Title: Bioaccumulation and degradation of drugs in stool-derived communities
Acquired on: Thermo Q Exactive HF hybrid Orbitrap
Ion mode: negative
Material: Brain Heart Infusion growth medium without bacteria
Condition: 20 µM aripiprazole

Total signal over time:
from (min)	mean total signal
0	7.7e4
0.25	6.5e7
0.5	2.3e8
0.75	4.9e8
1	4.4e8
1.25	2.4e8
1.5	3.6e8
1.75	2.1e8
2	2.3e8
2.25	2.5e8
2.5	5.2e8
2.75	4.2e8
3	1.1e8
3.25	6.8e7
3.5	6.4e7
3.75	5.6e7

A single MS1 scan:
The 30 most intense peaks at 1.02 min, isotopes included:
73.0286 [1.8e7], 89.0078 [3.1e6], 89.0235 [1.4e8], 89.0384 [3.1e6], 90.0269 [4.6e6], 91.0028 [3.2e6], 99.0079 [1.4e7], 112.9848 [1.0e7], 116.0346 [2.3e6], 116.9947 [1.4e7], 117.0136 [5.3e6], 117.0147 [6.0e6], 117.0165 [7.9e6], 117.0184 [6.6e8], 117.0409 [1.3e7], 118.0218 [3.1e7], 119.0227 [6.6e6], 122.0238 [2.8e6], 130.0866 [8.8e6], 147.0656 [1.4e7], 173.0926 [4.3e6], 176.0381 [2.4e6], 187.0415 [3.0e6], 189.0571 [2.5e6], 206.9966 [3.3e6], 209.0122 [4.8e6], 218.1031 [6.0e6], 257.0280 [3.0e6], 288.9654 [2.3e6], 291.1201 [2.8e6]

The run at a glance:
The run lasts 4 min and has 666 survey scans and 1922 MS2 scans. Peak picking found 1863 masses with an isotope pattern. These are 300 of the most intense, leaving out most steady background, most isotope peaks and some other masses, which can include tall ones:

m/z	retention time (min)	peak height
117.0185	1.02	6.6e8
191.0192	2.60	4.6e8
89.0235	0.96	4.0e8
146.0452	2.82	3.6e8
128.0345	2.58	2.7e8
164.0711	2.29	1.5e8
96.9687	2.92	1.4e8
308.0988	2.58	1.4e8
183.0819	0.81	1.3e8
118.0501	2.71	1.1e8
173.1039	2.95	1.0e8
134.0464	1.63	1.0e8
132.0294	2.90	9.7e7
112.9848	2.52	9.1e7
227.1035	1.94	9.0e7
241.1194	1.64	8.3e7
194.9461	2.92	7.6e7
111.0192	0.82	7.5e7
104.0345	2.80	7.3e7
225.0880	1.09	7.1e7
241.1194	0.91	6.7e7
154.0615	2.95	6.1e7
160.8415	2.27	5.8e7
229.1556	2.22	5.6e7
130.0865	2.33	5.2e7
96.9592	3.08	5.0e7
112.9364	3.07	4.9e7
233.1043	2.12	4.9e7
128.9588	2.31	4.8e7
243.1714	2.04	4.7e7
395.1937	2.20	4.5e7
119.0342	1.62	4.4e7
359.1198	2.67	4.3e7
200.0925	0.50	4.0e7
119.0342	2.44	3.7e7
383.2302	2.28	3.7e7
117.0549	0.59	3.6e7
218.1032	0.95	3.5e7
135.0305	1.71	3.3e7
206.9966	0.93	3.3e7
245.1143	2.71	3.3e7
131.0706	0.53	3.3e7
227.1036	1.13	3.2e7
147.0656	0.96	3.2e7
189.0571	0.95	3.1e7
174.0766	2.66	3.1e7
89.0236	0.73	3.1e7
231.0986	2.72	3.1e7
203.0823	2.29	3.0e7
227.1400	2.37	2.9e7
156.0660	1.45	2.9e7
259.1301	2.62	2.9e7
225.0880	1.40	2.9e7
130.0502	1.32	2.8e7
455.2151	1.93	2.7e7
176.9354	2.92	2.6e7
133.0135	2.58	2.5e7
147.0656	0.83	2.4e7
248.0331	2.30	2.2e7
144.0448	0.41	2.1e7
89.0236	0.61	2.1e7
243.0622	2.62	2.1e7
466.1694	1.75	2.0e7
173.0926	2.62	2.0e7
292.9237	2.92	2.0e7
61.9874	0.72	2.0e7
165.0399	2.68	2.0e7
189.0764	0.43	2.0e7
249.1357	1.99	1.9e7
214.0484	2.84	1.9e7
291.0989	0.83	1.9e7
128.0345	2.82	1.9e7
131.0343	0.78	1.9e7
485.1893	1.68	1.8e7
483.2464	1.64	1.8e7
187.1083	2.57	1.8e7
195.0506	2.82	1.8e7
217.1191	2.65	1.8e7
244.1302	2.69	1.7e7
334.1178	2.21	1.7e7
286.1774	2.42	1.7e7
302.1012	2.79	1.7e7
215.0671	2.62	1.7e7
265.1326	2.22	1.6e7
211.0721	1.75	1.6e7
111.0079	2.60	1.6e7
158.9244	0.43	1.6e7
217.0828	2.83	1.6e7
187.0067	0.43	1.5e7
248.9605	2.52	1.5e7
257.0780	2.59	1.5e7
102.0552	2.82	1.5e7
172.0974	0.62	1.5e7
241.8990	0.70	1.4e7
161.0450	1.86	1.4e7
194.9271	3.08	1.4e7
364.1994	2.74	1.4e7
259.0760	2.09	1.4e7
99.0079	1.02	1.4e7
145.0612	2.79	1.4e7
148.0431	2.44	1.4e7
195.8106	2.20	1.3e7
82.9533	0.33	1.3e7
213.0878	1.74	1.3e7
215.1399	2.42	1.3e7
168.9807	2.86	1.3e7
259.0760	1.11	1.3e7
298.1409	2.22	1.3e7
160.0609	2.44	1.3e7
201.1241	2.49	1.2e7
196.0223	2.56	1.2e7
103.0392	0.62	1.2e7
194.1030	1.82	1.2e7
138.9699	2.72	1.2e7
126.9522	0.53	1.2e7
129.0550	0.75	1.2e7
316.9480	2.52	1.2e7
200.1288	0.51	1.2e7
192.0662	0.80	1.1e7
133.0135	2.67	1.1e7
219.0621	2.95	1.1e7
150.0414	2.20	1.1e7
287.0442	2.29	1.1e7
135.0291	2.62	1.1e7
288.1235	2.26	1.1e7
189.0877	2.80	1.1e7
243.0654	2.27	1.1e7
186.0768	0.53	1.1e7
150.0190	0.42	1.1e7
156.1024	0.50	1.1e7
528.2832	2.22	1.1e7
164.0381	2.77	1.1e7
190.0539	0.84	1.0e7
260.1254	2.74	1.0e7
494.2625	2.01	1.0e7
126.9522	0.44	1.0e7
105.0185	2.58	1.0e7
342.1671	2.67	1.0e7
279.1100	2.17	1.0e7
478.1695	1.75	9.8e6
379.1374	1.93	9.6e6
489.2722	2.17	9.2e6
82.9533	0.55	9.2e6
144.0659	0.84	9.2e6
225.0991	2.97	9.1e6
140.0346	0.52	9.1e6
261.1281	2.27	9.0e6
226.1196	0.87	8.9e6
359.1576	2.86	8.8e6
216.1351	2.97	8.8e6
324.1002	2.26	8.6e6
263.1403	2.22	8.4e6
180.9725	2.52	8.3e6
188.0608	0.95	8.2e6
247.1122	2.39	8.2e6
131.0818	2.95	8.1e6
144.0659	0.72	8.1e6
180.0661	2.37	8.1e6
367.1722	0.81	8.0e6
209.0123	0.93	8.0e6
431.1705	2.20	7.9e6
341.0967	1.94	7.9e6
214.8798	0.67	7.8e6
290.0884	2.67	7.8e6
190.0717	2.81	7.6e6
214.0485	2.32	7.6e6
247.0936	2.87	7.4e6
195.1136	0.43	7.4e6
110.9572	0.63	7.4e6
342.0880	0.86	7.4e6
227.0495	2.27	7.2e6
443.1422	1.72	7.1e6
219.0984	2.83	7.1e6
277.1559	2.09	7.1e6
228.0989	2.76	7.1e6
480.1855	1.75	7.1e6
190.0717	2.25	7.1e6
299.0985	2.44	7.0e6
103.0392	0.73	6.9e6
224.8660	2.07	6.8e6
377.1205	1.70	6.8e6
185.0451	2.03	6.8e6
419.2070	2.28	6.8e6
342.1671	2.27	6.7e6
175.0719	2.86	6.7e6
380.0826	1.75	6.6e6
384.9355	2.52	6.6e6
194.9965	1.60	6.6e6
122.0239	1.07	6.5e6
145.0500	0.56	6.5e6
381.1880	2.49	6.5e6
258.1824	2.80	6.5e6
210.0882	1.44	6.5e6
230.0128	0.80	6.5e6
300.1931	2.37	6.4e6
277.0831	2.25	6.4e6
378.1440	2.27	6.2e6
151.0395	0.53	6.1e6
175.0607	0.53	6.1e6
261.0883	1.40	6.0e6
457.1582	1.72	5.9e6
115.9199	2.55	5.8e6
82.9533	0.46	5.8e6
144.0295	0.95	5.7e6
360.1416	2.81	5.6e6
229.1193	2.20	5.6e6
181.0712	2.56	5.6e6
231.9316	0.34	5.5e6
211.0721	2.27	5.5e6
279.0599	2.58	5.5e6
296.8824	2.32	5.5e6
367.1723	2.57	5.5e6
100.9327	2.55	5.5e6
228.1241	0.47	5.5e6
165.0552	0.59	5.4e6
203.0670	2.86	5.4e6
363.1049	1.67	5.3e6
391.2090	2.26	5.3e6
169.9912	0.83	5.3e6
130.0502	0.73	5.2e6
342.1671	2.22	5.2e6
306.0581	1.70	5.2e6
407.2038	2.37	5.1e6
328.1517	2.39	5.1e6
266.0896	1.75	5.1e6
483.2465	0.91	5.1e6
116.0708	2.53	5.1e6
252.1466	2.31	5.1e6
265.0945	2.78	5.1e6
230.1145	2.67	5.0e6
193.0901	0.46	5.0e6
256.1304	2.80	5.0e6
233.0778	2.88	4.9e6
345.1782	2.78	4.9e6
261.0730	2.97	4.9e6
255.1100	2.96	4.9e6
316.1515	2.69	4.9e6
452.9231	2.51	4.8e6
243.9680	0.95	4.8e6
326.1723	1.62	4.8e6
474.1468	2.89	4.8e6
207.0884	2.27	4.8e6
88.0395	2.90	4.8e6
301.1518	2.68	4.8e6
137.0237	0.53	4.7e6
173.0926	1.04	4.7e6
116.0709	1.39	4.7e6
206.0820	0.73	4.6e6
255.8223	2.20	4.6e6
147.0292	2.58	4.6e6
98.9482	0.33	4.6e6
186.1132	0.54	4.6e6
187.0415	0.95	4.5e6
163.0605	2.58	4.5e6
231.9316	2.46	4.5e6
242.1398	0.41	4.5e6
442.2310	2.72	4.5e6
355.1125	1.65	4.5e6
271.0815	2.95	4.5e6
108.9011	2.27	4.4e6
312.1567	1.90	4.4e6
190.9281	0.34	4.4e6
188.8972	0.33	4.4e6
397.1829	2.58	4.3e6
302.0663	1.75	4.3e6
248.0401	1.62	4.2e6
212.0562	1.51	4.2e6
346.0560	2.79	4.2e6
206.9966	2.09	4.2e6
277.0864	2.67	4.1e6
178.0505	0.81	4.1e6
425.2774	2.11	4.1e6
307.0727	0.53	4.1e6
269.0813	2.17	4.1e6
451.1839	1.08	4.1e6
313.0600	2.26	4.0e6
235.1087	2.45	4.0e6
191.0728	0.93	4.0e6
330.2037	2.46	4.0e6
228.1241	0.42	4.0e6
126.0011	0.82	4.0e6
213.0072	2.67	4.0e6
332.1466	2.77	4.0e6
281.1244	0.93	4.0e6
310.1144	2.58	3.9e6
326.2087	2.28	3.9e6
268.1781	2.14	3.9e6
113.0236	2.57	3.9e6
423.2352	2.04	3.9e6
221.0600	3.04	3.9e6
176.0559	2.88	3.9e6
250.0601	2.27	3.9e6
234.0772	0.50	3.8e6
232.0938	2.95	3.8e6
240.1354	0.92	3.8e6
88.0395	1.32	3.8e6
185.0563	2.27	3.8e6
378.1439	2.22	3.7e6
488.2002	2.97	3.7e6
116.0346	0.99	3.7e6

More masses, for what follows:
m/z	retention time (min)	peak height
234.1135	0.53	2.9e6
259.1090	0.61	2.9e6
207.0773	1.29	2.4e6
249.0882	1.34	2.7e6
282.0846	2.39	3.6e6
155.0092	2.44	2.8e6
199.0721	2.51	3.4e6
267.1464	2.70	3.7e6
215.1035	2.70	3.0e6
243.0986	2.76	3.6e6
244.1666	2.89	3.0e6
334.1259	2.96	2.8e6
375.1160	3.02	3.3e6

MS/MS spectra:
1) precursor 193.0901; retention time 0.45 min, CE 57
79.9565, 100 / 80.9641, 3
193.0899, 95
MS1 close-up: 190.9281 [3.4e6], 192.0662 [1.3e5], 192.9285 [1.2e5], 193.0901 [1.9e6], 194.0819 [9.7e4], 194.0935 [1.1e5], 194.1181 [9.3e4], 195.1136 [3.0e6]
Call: [M-H]- of C8H18O3S; best candidate, uncertain: octane-1-sulfonic acid, CCCCCCCCS(=O)(=O)O. (p = 0.66). Likely class: Organic sulfonic acids and derivatives.
Ranked candidates for C8H18O3S [M-H]-: octane-1-sulfonic acid, CCCCCCCCS(=O)(=O)O: 66% | none of these: 34%

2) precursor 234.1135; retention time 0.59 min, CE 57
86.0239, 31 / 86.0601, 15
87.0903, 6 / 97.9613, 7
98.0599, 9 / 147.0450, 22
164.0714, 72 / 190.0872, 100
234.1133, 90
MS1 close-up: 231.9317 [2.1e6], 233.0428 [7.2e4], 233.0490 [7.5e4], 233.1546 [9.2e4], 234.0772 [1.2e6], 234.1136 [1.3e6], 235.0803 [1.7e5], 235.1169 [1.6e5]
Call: [M-H]- of C13H17NO3, probably Phe-C4:0, CCCC(=O)NC(Cc1ccccc1)C(=O)O. (p = 0.77) Likely class: Carboxylic acids and derivatives. The spectrum may be mixed.
Ranked candidates for C13H17NO3 [M-H]-: Phe-C4:0, CCCC(=O)NC(Cc1ccccc1)C(=O)O: 77% | 2-(2-methylpropanoylamino)-3-phenylpropanoic acid, CC(C)C(=O)NC(Cc1ccccc1)C(=O)O: 10% | none of these: 13%
Annotated peaks: 86.0239: C3H4NO2- | 86.0601: C4H8NO- | 98.0599: C5H8NO- | 147.0450: C9H7O2- (loss of C4H9NO) | 164.0714: C9H10NO2- (loss of C4H6O) | 190.0872: C11H12NO2- (loss of C2H4O) | 234.1133: C13H16NO3- precursor

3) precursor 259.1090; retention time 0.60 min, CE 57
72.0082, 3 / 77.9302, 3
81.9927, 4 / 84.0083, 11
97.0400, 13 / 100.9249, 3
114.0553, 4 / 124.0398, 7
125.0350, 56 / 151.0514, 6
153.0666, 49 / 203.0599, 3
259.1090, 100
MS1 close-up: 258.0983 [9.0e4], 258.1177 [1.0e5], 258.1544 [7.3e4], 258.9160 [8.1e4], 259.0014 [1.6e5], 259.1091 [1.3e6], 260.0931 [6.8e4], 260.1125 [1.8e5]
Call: Putatively cyclo(tyrosyl-prolyl) (C14H16N2O3, [M-H]-): N12CCCC1C(O)=NC(Cc1ccc(O)cc1)C2=O. (Carboxylic acids and derivatives).
Annotated peaks: 84.0083: C3H2NO2- | 97.0400: C4H5N2O- | 124.0398: C6H6NO2- | 125.0350: C5H5N2O2- | 153.0666: C7H9N2O2- | 259.1090: C14H15N2O3- precursor

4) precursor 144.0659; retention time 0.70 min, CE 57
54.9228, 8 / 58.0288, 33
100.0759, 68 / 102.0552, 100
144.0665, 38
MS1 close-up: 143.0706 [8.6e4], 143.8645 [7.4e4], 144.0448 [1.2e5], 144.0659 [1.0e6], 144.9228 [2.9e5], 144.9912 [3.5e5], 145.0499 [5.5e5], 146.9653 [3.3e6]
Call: [M-H]- of C6H11NO3, probably 4-acetamidobutanoate, CC(=O)NCCCC(=O)O. (p = 0.88). Likely class: Carboxylic acids and derivatives.
Ranked candidates for C6H11NO3 [M-H]-: 4-acetamidobutanoate, CC(=O)NCCCC(=O)O: 88% | none of these: 12%
Annotated peaks: 58.0288: C2H4NO- (loss of C4H6O2) | 100.0759: C5H10NO- (loss of CO2) | 102.0552: C4H8NO2- (loss of C2H2O) | 144.0665: C6H10NO3- precursor

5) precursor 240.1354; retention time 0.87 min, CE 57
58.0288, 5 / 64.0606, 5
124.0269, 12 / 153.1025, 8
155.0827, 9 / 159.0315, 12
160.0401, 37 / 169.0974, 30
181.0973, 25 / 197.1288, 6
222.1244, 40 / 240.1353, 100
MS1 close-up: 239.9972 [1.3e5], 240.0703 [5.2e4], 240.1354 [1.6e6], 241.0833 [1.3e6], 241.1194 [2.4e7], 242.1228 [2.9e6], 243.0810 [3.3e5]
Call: Tentatively CC(C)CC1NC(=O)C(CCC(N)=O)NC1=O or a related isomer (C11H19N3O3, [M-H]-). (p = 0.57). Likely class: Carboxylic acids and derivatives.
Annotated peaks: 58.0288: C2H4NO- | 153.1025: C8H13N2O- (loss of C3H5NO2) | 155.0827: C7H11N2O2- (loss of C4H7NO) | 169.0974: C8H13N2O2- (loss of C3H5NO) | 181.0973: C9H13N2O2- (loss of C2H5NO) | 197.1288: C10H17N2O2- (loss of HNCO) | 222.1244: C11H16N3O2- (loss of H2O) | 240.1353: C11H18N3O3- precursor

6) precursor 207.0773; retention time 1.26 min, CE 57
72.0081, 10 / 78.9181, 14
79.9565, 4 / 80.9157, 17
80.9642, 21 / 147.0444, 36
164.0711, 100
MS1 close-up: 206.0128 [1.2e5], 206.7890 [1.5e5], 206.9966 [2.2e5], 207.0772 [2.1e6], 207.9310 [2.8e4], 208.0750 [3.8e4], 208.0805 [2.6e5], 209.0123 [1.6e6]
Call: [M-H]- of C10H12N2O3, probably N-carbamoylphenylalanine, NC(=O)NC(Cc1ccccc1)C(=O)O. (p = 0.77). Likely class: Carboxylic acids and derivatives.
Ranked candidates for C10H12N2O3 [M-H]-: N-carbamoylphenylalanine, NC(=O)NC(Cc1ccccc1)C(=O)O: 77% | none of these: 23%
Annotated peaks: 72.0081: C2H2NO2- | 147.0444: C9H7O2- (loss of CH4N2O) | 164.0711: C9H10NO2- (loss of HNCO)

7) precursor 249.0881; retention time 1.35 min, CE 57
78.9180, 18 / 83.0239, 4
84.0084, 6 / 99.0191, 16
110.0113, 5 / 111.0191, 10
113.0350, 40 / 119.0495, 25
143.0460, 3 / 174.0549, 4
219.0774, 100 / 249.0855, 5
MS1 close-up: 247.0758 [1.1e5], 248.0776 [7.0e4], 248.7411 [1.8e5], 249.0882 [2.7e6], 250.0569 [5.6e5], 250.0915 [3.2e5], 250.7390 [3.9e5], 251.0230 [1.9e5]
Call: [M-H]- of C12H14N2O4; probably Cyclo-(D-seryl-tyrosyl), O=C1NC(Cc2ccc(O)cc2)C(=O)NC1CO or a near isomer. (p = 0.75). Likely class: Carboxylic acids and derivatives.
Annotated peaks: 83.0239: C3H3N2O- | 84.0084: C3H2NO2- | 99.0191: C3H3N2O2- | 111.0191: C4H3N2O2- | 113.0350: C4H5N2O2- | 119.0495: C8H7O- | 219.0774: C11H11N2O3- (loss of CH2O) | 249.0855: C12H13N2O4- precursor

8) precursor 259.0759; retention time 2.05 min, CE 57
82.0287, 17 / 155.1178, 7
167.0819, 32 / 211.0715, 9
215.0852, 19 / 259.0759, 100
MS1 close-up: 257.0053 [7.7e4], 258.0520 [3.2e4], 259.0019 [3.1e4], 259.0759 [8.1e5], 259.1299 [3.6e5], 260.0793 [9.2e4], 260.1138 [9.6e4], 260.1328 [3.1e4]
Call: [M-H]- of C10H16N2O4S; probably PyroGlu-Met, CSCCC(NC(=O)C1CCC(=O)N1)C(=O)O or a near isomer. (p = 0.71). Likely class: Carboxylic acids and derivatives.
Annotated peaks: 82.0287: C4H4NO- | 155.1178: C8H15N2O- | 167.0819: C8H11N2O2- (loss of C2H4O2S) | 211.0715: C9H11N2O4- (loss of CH4S) | 215.0852: C9H15N2O2S- (loss of CO2) | 259.0759: C10H15N2O4S- precursor

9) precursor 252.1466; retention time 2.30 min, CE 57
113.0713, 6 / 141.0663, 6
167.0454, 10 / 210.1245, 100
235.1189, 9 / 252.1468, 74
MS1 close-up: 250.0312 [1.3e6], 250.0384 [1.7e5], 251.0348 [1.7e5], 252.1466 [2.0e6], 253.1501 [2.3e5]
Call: Tentatively Verpacamide A, NC(N)=NCCCC1NC(=O)C2CCCN2C1=O or a related isomer (C11H19N5O2, [M-H]-). (p = 0.62). Likely class: Carboxylic acids and derivatives.
Annotated peaks: 113.0713: C5H9N2O- | 141.0663: C6H9N2O2- | 210.1245: C10H16N3O2- (loss of CH2N2) | 235.1189: C11H15N4O2- (loss of NH3) | 252.1468: C11H18N5O2- precursor

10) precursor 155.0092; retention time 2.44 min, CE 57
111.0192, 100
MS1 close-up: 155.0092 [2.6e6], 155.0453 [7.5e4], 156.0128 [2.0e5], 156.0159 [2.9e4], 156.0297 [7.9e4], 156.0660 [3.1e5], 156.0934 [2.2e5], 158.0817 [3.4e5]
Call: [M-H]- of C5H4N2O4; best candidate, uncertain: Orotic acid, O=C(O)c1cc(O)nc(O)n1. (p = 0.56). Likely class: Diazines.
Ranked candidates for C5H4N2O4 [M-H]-: Orotic acid, O=C(O)c1cc(O)nc(O)n1: 56% | none of these: 44%
Annotated peaks: 111.0192: C4H3N2O2- (loss of CO2)

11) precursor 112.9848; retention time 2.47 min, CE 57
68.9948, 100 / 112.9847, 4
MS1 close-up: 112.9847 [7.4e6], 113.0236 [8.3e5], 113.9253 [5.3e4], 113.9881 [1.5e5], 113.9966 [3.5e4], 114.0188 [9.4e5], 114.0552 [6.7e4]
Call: [M-H]- of C2HF3O2, probably Trifluoroacetic acid, O=C(O)C(F)(F)F. (p = 0.82). Likely class: Carboxylic acids and derivatives.
Ranked candidates for C2HF3O2 [M-H]-: Trifluoroacetic acid, O=C(O)C(F)(F)F: 82% | none of these: 18%
Annotated peaks: 68.9948: CF3- (loss of CO2) | 112.9847: C2F3O2- precursor

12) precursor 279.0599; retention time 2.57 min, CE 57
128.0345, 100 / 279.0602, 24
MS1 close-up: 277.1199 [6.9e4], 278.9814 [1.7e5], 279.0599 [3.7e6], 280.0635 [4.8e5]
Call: Tentatively PyroGlu-Glu, O=C(O)CCC(NC(=O)C1CCC(=O)N1)C(=O)O or a related isomer (C10H14N2O6, [M+Na-2H]-). (p = 0.65). Likely class: Carboxylic acids and derivatives. Another ion of the same compound would help confirm this.
Annotated peaks: 128.0345: C5H6NO3- | 279.0602: C10H12N2NaO6- precursor

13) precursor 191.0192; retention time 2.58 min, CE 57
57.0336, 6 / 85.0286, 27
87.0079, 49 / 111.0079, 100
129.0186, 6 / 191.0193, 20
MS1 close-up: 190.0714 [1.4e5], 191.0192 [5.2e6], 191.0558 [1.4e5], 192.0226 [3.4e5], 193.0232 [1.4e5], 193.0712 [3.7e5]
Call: [M-H]-, C6H8O7, O=C(O)CC(O)(CC(=O)O)C(=O)O, Citric acid [level 2]. (Organic acids and derivatives / Carboxylic acids and derivatives).
Annotated peaks: 57.0336: C3H5O- | 85.0286: C4H5O2- | 87.0079: C3H3O3- | 111.0079: C5H3O3- (loss of CH4O4) | 129.0186: C5H5O4- (loss of CH2O3) | 191.0193: C6H7O7- precursor

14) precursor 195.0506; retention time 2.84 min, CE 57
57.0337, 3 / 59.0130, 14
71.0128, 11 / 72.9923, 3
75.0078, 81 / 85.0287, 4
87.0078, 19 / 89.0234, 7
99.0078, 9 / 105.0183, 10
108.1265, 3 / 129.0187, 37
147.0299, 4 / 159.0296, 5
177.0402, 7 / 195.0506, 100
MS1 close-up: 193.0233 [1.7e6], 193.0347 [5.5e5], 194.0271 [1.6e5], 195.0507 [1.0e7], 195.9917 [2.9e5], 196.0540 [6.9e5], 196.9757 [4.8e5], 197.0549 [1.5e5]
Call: Tentative: Gluconic acid (C6H12O7, [M-H]-), O=C(O)C(O)C(O)C(O)C(O)CO, or a close isomer. Belongs to Organic oxygen compounds / Organooxygen compounds.
Annotated peaks: 57.0337: C3H5O- | 59.0130: C2H3O2- | 71.0128: C3H3O2- | 72.9923: C2HO3- | 75.0078: C2H3O3- | 85.0287: C4H5O2- | 87.0078: C3H3O3- | 89.0234: C3H5O3- | 99.0078: C4H3O3- | 129.0187: C5H5O4- | 159.0296: C6H7O5- (loss of 2 H2O) | 177.0402: C6H9O6- (loss of H2O) | 195.0506: C6H11O7- precursor

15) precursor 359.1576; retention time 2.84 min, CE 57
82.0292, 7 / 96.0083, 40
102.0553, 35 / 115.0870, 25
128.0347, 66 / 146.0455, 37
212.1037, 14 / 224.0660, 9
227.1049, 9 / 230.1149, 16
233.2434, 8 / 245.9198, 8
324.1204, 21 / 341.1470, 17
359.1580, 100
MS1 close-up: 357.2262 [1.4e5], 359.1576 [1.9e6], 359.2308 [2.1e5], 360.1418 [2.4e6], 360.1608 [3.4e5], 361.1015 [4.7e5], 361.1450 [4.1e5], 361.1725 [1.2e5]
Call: Tentatively Val-Asn-Glu, CC(C)C(N)C(=O)NC(CC(N)=O)C(=O)NC(CCC(=O)O)C(=O)O or a related isomer (C14H24N4O7, [M-H]-). (p = 0.54). Likely class: Polypeptides.
Annotated peaks: 82.0292: C4H4NO- | 96.0083: C4H2NO2- | 102.0553: C4H8NO2- | 115.0870: C5H11N2O- | 128.0347: C5H6NO3- | 146.0455: C5H8NO4- | 212.1037: C9H14N3O3- | 224.0660: C9H10N3O4- | 324.1204: C14H18N3O6- (loss of H2O + NH3) | 341.1470: C14H21N4O6- (loss of H2O) | 359.1580: C14H23N4O7- precursor

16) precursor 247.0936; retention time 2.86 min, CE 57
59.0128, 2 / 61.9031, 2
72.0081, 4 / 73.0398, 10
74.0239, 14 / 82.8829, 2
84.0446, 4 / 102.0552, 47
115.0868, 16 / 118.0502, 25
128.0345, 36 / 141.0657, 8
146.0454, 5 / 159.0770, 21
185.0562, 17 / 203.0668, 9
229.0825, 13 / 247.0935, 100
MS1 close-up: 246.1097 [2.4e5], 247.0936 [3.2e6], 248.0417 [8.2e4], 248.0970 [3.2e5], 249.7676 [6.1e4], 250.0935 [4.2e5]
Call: Tentatively Thr-Glu, CC(O)C(N)C(=O)NC(CCC(=O)O)C(=O)O or a related isomer (C9H16N2O6, [M-H]-). (p = 0.66). Likely class: Carboxylic acids and derivatives.
Annotated peaks: 59.0128: C2H3O2- | 72.0081: C2H2NO2- | 73.0398: C2H5N2O- | 74.0239: C2H4NO2- | 84.0446: C4H6NO- | 102.0552: C4H8NO2- | 115.0868: C5H11N2O- | 118.0502: C4H8NO3- | 128.0345: C5H6NO3- | 141.0657: C6H9N2O2- | 146.0454: C5H8NO4- | 159.0770: C6H11N2O3- (loss of C3H4O3) | 185.0562: C7H9N2O4- (loss of C2H6O2) | 203.0668: C7H11N2O5- (loss of C2H4O) | 229.0825: C9H13N2O5- (loss of H2O) | 247.0935: C9H15N2O6- precursor

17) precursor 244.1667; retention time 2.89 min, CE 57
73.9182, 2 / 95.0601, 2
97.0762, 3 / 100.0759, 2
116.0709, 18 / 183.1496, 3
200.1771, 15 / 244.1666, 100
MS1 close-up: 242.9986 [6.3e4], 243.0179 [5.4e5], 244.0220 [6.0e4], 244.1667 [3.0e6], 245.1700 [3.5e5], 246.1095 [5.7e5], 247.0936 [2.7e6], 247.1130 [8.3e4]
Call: Tentatively Lysylvaline, CC(C)C(NC(=O)C(N)CCCCN)C(=O)O or a related isomer (C11H23N3O3, [M-H]-). (p = 0.66). Likely class: Carboxylic acids and derivatives.
Annotated peaks: 95.0601: C5H7N2- | 97.0762: C5H9N2- | 100.0759: C5H10NO- | 116.0709: C5H10NO2- | 183.1496: C10H19N2O- (loss of CH3NO2) | 200.1771: C10H22N3O- (loss of CO2) | 244.1666: C11H22N3O3- precursor

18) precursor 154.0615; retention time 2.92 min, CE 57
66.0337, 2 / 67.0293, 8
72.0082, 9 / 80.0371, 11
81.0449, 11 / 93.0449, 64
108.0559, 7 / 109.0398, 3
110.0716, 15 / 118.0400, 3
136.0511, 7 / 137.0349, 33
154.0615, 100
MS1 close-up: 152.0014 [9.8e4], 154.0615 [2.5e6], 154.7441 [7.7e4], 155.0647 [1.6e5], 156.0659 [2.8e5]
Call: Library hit: histidine; C6H9N3O2; [M-H]-; [nH]1cncc1CC(N)C(=O)O. (Carboxylic acids and derivatives).
Annotated peaks: 66.0337: C4H4N- (loss of C2H4N2O2) | 67.0293: C3H3N2- (loss of C3H5NO2) | 72.0082: C2H2NO2- (loss of C4H6N2) | 81.0449: C4H5N2- (loss of C2H3NO2) | 93.0449: C5H5N2- (loss of CH3NO2) | 108.0559: C5H6N3- (loss of CH2O2) | 109.0398: C5H5N2O- (loss of CH3NO) | 110.0716: C5H8N3- (loss of CO2) | 118.0400: C6H4N3- (loss of 2 H2O) | 136.0511: C6H6N3O- (loss of H2O) | 137.0349: C6H5N2O2- (loss of NH3) | 154.0615: C6H8N3O2- precursor

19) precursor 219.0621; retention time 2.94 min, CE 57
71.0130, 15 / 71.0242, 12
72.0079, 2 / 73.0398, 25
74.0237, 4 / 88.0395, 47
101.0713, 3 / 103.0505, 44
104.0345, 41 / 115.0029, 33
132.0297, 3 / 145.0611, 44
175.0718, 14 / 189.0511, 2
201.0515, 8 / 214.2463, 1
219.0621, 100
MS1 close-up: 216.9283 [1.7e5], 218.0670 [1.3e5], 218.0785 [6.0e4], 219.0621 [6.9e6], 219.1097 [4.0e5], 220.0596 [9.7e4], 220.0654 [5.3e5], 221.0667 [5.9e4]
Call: Tentatively H-ser-asp-oh, NC(CO)C(=O)NC(CC(=O)O)C(=O)O or a related isomer (C7H12N2O6, [M-H]-). (p = 0.63). Likely class: Carboxylic acids and derivatives.
Annotated peaks: 71.0130: C3H3O2- | 71.0242: C2H3N2O- | 72.0079: C2H2NO2- | 73.0398: C2H5N2O- | 74.0237: C2H4NO2- | 88.0395: C3H6NO2- | 101.0713: C4H9N2O- | 103.0505: C3H7N2O2- | 104.0345: C3H6NO3- | 115.0029: C4H3O4- | 132.0297: C4H6NO4- (loss of C3H5NO2) | 145.0611: C5H9N2O3- (loss of C2H2O3) | 175.0718: C6H11N2O4- (loss of CO2) | 201.0515: C7H9N2O5- (loss of H2O) | 219.0621: C7H11N2O6- precursor

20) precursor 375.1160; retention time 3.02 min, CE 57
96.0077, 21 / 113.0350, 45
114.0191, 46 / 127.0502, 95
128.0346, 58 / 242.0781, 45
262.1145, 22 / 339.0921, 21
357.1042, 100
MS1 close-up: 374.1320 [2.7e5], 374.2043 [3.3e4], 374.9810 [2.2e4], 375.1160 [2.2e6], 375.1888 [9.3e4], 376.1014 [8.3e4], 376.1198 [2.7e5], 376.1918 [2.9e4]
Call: [M-H]- of C13H20N4O9; probably Asp-Glu-Asn, NC(=O)CC(NC(=O)C(CCC(=O)O)NC(=O)C(N)CC(=O)O)C(=O)O or a near isomer. (p = 0.73). Likely class: Polypeptides.
Annotated peaks: 96.0077: C4H2NO2- | 113.0350: C4H5N2O2- | 114.0191: C4H4NO3- | 127.0502: C5H7N2O2- | 128.0346: C5H6NO3- | 339.0921: C13H15N4O7- (loss of 2 H2O) | 357.1042: C13H17N4O8- (loss of H2O)

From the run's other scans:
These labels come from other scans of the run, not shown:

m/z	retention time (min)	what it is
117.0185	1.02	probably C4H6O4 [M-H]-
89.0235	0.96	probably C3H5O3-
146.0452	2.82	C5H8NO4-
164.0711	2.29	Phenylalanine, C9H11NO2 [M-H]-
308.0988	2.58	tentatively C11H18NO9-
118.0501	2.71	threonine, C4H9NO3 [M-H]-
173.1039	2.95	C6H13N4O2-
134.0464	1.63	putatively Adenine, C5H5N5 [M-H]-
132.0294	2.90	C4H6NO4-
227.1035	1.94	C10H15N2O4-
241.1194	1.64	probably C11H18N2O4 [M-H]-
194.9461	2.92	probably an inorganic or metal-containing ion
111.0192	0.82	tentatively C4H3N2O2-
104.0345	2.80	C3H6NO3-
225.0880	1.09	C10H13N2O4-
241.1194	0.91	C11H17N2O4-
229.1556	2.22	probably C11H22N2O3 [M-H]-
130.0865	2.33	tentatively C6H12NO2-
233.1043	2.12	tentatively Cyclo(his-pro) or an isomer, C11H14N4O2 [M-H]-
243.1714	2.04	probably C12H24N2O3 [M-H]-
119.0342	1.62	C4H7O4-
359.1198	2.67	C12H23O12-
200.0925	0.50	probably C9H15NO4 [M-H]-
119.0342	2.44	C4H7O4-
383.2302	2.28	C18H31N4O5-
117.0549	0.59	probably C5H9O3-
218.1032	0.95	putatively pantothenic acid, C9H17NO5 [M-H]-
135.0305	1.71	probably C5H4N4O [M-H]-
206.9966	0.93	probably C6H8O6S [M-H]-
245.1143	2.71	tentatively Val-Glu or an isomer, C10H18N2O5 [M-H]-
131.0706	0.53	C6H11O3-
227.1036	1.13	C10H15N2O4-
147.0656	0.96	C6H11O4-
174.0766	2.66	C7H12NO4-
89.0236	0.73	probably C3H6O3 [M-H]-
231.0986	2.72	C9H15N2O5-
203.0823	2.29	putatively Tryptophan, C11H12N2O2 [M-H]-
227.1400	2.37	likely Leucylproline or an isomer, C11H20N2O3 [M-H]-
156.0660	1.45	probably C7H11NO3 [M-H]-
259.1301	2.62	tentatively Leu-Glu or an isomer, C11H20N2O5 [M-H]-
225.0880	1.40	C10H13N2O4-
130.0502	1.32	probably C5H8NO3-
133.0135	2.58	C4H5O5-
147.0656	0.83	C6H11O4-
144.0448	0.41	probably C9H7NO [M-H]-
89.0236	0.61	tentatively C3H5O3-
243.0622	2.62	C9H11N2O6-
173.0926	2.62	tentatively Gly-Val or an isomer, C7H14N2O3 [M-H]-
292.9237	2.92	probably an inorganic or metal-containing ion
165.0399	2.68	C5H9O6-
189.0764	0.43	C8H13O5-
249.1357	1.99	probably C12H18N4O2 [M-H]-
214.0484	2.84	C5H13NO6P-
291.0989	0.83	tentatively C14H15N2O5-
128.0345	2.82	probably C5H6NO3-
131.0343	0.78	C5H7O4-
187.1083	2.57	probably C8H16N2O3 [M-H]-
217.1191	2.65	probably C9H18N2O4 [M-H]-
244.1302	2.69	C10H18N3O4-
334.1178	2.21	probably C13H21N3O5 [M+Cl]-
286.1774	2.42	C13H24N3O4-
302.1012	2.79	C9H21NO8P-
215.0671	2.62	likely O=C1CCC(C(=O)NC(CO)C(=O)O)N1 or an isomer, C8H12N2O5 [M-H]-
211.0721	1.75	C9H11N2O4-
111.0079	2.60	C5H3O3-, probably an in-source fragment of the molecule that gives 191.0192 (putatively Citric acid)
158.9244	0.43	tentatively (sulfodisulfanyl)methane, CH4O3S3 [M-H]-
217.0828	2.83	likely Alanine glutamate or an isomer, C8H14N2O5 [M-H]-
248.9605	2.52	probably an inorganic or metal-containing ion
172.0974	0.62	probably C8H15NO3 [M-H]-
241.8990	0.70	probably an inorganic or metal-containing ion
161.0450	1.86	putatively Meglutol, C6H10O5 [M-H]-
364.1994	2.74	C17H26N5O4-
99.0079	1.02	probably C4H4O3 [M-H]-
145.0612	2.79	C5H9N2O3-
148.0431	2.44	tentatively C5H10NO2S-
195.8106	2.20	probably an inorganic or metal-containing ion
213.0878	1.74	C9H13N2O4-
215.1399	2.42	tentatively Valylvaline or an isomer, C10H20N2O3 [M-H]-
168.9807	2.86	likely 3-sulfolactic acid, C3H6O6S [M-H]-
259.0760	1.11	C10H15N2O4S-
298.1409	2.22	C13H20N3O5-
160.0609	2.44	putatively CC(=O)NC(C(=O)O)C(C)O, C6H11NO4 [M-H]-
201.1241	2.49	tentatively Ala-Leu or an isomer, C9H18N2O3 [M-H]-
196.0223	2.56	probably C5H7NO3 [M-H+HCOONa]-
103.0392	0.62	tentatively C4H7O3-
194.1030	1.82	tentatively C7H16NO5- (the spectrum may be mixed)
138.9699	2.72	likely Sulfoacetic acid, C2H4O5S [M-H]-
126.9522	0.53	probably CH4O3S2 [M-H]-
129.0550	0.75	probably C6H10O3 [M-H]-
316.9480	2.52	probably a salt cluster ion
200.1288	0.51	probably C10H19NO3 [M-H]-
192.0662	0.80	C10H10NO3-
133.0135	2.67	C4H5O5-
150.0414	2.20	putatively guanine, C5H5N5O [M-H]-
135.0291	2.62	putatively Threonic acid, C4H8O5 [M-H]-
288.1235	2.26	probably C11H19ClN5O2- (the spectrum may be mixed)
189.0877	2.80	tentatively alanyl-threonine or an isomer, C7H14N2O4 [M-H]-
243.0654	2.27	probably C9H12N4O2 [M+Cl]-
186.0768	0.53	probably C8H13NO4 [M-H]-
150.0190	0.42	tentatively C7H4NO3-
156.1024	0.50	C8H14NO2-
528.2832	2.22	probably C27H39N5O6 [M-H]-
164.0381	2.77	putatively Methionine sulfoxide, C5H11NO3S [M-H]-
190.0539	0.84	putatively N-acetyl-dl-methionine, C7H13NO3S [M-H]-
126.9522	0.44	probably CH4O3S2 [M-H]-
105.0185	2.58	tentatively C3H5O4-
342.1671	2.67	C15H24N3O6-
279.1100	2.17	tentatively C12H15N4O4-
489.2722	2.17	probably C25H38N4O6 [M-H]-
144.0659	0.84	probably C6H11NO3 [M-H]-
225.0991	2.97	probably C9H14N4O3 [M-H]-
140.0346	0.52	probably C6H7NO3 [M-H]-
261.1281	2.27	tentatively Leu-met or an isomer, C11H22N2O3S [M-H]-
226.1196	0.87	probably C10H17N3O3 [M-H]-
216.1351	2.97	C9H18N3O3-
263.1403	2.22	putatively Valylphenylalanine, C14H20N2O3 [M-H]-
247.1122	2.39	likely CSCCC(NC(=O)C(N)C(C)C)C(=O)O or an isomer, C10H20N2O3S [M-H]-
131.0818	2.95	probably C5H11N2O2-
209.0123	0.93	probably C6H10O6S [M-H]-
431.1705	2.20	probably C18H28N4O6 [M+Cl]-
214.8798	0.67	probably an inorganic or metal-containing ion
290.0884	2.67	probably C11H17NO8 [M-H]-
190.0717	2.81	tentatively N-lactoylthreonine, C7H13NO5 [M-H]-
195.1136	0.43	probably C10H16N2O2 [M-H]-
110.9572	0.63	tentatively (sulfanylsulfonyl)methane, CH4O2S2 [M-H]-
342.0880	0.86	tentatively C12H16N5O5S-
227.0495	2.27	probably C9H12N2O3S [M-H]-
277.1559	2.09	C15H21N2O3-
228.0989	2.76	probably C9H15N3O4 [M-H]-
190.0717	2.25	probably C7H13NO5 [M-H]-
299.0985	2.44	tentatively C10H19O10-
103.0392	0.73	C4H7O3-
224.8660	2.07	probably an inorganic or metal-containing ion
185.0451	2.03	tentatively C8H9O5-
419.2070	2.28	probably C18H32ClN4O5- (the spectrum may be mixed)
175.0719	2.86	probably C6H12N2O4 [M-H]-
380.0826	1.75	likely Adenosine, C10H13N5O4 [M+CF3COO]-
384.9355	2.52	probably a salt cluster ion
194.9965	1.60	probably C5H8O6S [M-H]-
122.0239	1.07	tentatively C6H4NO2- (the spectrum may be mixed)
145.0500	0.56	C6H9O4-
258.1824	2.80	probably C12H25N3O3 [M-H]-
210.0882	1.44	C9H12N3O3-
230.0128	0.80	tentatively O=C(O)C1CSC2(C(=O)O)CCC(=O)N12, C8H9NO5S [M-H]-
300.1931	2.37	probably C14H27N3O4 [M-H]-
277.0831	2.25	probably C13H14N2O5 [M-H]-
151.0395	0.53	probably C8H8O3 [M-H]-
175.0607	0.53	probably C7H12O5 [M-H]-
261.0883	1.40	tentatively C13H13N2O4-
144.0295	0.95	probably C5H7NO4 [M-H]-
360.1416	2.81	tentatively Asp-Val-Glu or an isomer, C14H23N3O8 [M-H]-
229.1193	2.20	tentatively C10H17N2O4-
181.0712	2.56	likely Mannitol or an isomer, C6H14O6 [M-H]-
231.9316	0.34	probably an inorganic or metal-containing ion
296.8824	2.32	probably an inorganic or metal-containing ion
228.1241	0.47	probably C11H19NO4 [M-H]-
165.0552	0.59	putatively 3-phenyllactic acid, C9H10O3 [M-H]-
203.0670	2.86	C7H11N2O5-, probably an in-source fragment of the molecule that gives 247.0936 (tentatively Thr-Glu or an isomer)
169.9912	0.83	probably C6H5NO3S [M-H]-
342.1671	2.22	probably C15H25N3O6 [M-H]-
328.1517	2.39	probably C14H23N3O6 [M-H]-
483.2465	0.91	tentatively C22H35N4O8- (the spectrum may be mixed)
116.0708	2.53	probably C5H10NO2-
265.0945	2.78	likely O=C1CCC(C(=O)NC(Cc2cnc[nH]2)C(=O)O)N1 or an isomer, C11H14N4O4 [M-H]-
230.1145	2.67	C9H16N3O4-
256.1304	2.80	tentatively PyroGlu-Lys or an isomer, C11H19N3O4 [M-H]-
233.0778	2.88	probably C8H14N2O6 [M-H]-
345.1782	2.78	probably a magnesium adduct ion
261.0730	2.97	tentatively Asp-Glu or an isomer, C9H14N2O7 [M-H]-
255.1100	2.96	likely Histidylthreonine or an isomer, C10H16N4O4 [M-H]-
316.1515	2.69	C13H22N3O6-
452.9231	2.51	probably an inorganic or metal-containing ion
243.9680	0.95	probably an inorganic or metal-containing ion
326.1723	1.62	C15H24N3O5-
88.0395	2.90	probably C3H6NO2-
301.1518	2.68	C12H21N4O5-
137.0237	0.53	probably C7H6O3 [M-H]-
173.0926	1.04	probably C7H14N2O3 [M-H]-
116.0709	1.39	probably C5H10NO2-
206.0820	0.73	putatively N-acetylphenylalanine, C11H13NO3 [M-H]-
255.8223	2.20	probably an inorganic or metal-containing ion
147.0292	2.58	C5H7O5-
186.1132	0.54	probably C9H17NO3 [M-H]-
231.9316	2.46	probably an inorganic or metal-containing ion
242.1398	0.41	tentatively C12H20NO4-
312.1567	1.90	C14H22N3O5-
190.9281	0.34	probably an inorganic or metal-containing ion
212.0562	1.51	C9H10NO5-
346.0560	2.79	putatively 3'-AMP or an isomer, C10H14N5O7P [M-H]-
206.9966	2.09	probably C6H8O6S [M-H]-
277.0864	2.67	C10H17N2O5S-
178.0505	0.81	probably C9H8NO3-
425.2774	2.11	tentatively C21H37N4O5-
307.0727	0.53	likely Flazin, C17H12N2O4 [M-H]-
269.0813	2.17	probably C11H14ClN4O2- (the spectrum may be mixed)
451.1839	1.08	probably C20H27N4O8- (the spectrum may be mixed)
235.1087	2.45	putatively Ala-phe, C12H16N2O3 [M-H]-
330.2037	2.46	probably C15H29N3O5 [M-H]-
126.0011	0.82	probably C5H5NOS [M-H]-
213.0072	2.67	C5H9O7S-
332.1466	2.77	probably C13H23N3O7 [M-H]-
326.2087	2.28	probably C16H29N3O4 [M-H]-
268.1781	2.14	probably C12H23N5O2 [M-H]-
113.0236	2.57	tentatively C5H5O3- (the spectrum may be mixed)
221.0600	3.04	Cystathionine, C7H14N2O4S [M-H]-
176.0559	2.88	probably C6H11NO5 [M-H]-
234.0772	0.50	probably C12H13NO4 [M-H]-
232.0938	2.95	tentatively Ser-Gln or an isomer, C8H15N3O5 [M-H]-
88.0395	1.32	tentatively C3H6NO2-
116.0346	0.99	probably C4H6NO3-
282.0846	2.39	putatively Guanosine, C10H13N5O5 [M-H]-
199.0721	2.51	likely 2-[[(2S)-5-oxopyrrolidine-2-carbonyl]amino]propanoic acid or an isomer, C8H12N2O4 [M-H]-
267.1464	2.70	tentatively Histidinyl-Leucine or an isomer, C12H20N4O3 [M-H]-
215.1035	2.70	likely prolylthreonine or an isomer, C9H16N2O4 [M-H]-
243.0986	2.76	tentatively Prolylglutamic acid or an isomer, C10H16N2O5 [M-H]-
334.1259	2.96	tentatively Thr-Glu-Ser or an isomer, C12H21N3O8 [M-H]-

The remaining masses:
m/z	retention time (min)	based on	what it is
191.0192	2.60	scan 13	putatively Citric acid, C6H8O7 [M-H]-
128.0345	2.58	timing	probably [M-H]- of the molecule that gives 196.0223 (C5H7NO3)
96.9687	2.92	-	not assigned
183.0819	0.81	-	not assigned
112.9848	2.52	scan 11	likely Trifluoroacetic acid, C2HF3O2 [M-H]-, usually a lab contaminant
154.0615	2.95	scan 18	putatively histidine, C6H9N3O2 [M-H]-
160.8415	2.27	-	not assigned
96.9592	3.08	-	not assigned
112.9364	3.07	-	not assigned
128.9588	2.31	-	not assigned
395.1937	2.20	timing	probably [M-H]- of the molecule that gives 431.1705 (C18H28N4O6)
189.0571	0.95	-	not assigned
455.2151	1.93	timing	probably [2M-H]- of the molecule that gives 227.1035 (C10H16N2O4)
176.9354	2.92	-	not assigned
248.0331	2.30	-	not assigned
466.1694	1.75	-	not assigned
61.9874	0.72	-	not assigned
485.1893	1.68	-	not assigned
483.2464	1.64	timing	probably [2M-H]- of the molecule that gives 241.1194 (C11H18N2O4)
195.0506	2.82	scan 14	tentatively Gluconic acid or an isomer, C6H12O7 [M-H]-
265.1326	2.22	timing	probably [M+Cl]- of the molecule that gives 229.1556 (C11H22N2O3)
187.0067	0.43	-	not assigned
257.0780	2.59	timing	probably [M-H]- of the molecule that gives 279.0599 (tentatively PyroGlu-Glu or an isomer)
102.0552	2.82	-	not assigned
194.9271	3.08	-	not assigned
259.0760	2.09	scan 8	likely PyroGlu-Met or an isomer, C10H16N2O4S [M-H]-
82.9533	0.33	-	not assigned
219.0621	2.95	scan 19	tentatively H-ser-asp-oh or an isomer, C7H12N2O6 [M-H]-
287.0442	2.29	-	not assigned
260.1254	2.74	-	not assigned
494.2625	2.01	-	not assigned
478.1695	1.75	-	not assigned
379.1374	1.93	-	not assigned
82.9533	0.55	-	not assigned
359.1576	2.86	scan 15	tentatively Val-Asn-Glu or an isomer, C14H24N4O7 [M-H]-
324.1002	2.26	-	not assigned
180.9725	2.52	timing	probably [M-H+HCOONa]- of the molecule that gives 112.9848 (likely Trifluoroacetic acid), usually a lab contaminant
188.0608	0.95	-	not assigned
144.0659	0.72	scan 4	likely 4-acetamidobutanoate, C6H11NO3 [M-H]-
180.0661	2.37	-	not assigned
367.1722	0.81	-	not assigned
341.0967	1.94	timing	probably [M+CF3COO]- of the molecule that gives 227.1035 (C10H16N2O4)
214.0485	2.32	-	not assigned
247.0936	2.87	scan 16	tentatively Thr-Glu or an isomer, C9H16N2O6 [M-H]-
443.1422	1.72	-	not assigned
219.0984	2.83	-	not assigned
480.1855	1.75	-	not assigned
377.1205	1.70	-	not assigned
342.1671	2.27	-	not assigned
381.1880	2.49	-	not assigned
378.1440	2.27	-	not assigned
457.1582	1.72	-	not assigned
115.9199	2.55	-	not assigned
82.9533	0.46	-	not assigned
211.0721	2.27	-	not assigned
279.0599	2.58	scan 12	tentatively PyroGlu-Glu or an isomer, C10H14N2O6 [M+Na-2H]-
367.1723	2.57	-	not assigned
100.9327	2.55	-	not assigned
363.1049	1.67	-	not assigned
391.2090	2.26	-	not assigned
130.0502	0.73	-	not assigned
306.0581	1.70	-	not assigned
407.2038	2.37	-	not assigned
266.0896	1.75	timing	probably [M-H]- of the molecule that gives 380.0826 (likely Adenosine)
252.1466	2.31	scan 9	tentatively Verpacamide A or an isomer, C11H19N5O2 [M-H]-
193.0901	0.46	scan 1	tentatively octane-1-sulfonic acid, C8H18O3S [M-H]-, usually a lab contaminant
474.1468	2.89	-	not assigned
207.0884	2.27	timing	probably [M-H]- of the molecule that gives 243.0654 (C9H12N4O2)
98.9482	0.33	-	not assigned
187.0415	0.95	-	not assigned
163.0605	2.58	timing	probably [M-H-H2O]- of the molecule that gives 181.0712 (likely Mannitol or an isomer)
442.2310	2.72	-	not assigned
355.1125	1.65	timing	probably [M+CF3COO]- of the molecule that gives 241.1194 (C11H18N2O4)
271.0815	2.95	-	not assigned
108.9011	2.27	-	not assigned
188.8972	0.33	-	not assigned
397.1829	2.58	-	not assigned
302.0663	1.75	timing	probably [M+Cl]- of the molecule that gives 380.0826 (likely Adenosine)
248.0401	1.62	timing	probably [M+CF3COO]- of the molecule that gives 134.0464 (putatively Adenine)
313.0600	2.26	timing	probably [M+Cl]- of the molecule that gives 277.0831 (C13H14N2O5)
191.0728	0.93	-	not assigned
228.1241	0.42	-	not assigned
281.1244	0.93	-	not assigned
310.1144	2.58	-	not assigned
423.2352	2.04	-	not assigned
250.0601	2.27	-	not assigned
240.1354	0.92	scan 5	tentatively CC(C)CC1NC(=O)C(CCC(N)=O)NC1=O or an isomer, C11H19N3O3 [M-H]-
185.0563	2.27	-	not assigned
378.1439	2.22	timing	probably [M+Cl]- of the molecule that gives 342.1671 (C15H25N3O6)
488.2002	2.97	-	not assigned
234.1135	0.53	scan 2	likely Phe-C4:0, C13H17NO3 [M-H]- (the spectrum may be mixed)
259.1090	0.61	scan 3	putatively cyclo(tyrosyl-prolyl), C14H16N2O3 [M-H]-
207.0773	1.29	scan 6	likely N-carbamoylphenylalanine, C10H12N2O3 [M-H]-
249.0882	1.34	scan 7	likely Cyclo-(D-seryl-tyrosyl) or an isomer, C12H14N2O4 [M-H]-
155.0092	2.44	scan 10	tentatively Orotic acid, C5H4N2O4 [M-H]-
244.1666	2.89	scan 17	tentatively Lysylvaline or an isomer, C11H23N3O3 [M-H]-
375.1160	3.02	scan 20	likely Asp-Glu-Asn or an isomer, C13H20N4O9 [M-H]-

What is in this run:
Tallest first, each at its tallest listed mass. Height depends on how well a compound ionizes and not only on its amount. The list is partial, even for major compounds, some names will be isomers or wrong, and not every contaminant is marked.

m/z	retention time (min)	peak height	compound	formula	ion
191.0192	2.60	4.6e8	putatively Citric acid	C6H8O7	[M-H]-
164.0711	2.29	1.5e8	Phenylalanine	C9H11NO2	[M-H]-
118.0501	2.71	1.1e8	threonine	C4H9NO3	[M-H]-
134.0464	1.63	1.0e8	putatively Adenine	C5H5N5	[M-H]-
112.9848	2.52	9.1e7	likely Trifluoroacetic acid, usually a lab contaminant	C2HF3O2	[M-H]-
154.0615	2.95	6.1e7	putatively histidine	C6H9N3O2	[M-H]-
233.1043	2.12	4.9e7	tentatively Cyclo(his-pro) or an isomer	C11H14N4O2	[M-H]-
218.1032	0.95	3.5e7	putatively pantothenic acid	C9H17NO5	[M-H]-
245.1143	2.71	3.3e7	tentatively Val-Glu or an isomer	C10H18N2O5	[M-H]-
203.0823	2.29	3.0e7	putatively Tryptophan	C11H12N2O2	[M-H]-
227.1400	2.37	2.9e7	likely Leucylproline or an isomer	C11H20N2O3	[M-H]-
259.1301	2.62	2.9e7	tentatively Leu-Glu or an isomer	C11H20N2O5	[M-H]-
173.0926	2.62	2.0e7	tentatively Gly-Val or an isomer	C7H14N2O3	[M-H]-
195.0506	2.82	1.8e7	tentatively Gluconic acid or an isomer	C6H12O7	[M-H]-
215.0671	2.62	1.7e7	likely O=C1CCC(C(=O)NC(CO)C(=O)O)N1 or an isomer	C8H12N2O5	[M-H]-
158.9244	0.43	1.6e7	tentatively (sulfodisulfanyl)methane	CH4O3S3	[M-H]-
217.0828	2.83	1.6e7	likely Alanine glutamate or an isomer	C8H14N2O5	[M-H]-
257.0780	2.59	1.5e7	tentatively PyroGlu-Glu or an isomer	C10H14N2O6	probably [M-H]-
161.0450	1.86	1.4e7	putatively Meglutol	C6H10O5	[M-H]-
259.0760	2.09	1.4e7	likely PyroGlu-Met or an isomer	C10H16N2O4S	[M-H]-
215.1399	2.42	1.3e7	tentatively Valylvaline or an isomer	C10H20N2O3	[M-H]-
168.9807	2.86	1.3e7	likely 3-sulfolactic acid	C3H6O6S	[M-H]-
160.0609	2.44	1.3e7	putatively CC(=O)NC(C(=O)O)C(C)O	C6H11NO4	[M-H]-
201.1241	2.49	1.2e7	tentatively Ala-Leu or an isomer	C9H18N2O3	[M-H]-
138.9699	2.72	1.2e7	likely Sulfoacetic acid	C2H4O5S	[M-H]-
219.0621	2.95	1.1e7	tentatively H-ser-asp-oh or an isomer	C7H12N2O6	[M-H]-
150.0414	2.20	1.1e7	putatively guanine	C5H5N5O	[M-H]-
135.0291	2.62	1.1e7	putatively Threonic acid	C4H8O5	[M-H]-
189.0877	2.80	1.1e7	tentatively alanyl-threonine or an isomer	C7H14N2O4	[M-H]-
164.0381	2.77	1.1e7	putatively Methionine sulfoxide	C5H11NO3S	[M-H]-
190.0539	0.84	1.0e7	putatively N-acetyl-dl-methionine	C7H13NO3S	[M-H]-
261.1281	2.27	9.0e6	tentatively Leu-met or an isomer	C11H22N2O3S	[M-H]-
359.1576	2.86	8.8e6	tentatively Val-Asn-Glu or an isomer	C14H24N4O7	[M-H]-
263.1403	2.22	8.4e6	putatively Valylphenylalanine	C14H20N2O3	[M-H]-
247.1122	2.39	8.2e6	likely CSCCC(NC(=O)C(N)C(C)C)C(=O)O or an isomer	C10H20N2O3S	[M-H]-
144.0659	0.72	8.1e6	likely 4-acetamidobutanoate	C6H11NO3	[M-H]-
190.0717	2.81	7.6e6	tentatively N-lactoylthreonine	C7H13NO5	[M-H]-
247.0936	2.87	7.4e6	tentatively Thr-Glu or an isomer	C9H16N2O6	[M-H]-
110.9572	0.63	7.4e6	tentatively (sulfanylsulfonyl)methane	CH4O2S2	[M-H]-
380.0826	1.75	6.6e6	likely Adenosine	C10H13N5O4	[M+CF3COO]-
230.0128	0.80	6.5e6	tentatively O=C(O)C1CSC2(C(=O)O)CCC(=O)N12	C8H9NO5S	[M-H]-
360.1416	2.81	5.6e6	tentatively Asp-Val-Glu or an isomer	C14H23N3O8	[M-H]-
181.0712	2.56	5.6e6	likely Mannitol or an isomer	C6H14O6	[M-H]-
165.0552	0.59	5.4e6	putatively 3-phenyllactic acid	C9H10O3	[M-H]-
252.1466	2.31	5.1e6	tentatively Verpacamide A or an isomer	C11H19N5O2	[M-H]-
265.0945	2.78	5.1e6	likely O=C1CCC(C(=O)NC(Cc2cnc[nH]2)C(=O)O)N1 or an isomer	C11H14N4O4	[M-H]-
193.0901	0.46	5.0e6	tentatively octane-1-sulfonic acid, usually a lab contaminant	C8H18O3S	[M-H]-
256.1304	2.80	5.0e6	tentatively PyroGlu-Lys or an isomer	C11H19N3O4	[M-H]-
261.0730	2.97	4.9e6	tentatively Asp-Glu or an isomer	C9H14N2O7	[M-H]-
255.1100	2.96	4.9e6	likely Histidylthreonine or an isomer	C10H16N4O4	[M-H]-
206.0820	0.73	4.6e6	putatively N-acetylphenylalanine	C11H13NO3	[M-H]-
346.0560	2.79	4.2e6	putatively 3'-AMP or an isomer	C10H14N5O7P	[M-H]-
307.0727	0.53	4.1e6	likely Flazin	C17H12N2O4	[M-H]-
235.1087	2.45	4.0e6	putatively Ala-phe	C12H16N2O3	[M-H]-
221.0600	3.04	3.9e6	Cystathionine	C7H14N2O4S	[M-H]-
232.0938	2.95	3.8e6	tentatively Ser-Gln or an isomer	C8H15N3O5	[M-H]-
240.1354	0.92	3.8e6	tentatively CC(C)CC1NC(=O)C(CCC(N)=O)NC1=O or an isomer	C11H19N3O3	[M-H]-
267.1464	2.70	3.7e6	tentatively Histidinyl-Leucine or an isomer	C12H20N4O3	[M-H]-
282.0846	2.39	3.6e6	putatively Guanosine	C10H13N5O5	[M-H]-
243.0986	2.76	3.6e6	tentatively Prolylglutamic acid or an isomer	C10H16N2O5	[M-H]-
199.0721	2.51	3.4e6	likely 2-[[(2S)-5-oxopyrrolidine-2-carbonyl]amino]propanoic acid or an isomer	C8H12N2O4	[M-H]-
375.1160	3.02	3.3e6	likely Asp-Glu-Asn or an isomer	C13H20N4O9	[M-H]-
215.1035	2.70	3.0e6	likely prolylthreonine or an isomer	C9H16N2O4	[M-H]-
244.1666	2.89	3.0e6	tentatively Lysylvaline or an isomer	C11H23N3O3	[M-H]-
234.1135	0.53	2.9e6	likely Phe-C4:0 (the spectrum may be mixed)	C13H17NO3	[M-H]-
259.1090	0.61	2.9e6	putatively cyclo(tyrosyl-prolyl)	C14H16N2O3	[M-H]-
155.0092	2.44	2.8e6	tentatively Orotic acid	C5H4N2O4	[M-H]-
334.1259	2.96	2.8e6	tentatively Thr-Glu-Ser or an isomer	C12H21N3O8	[M-H]-
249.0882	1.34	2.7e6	likely Cyclo-(D-seryl-tyrosyl) or an isomer	C12H14N2O4	[M-H]-
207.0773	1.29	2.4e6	likely N-carbamoylphenylalanine	C10H12N2O3	[M-H]-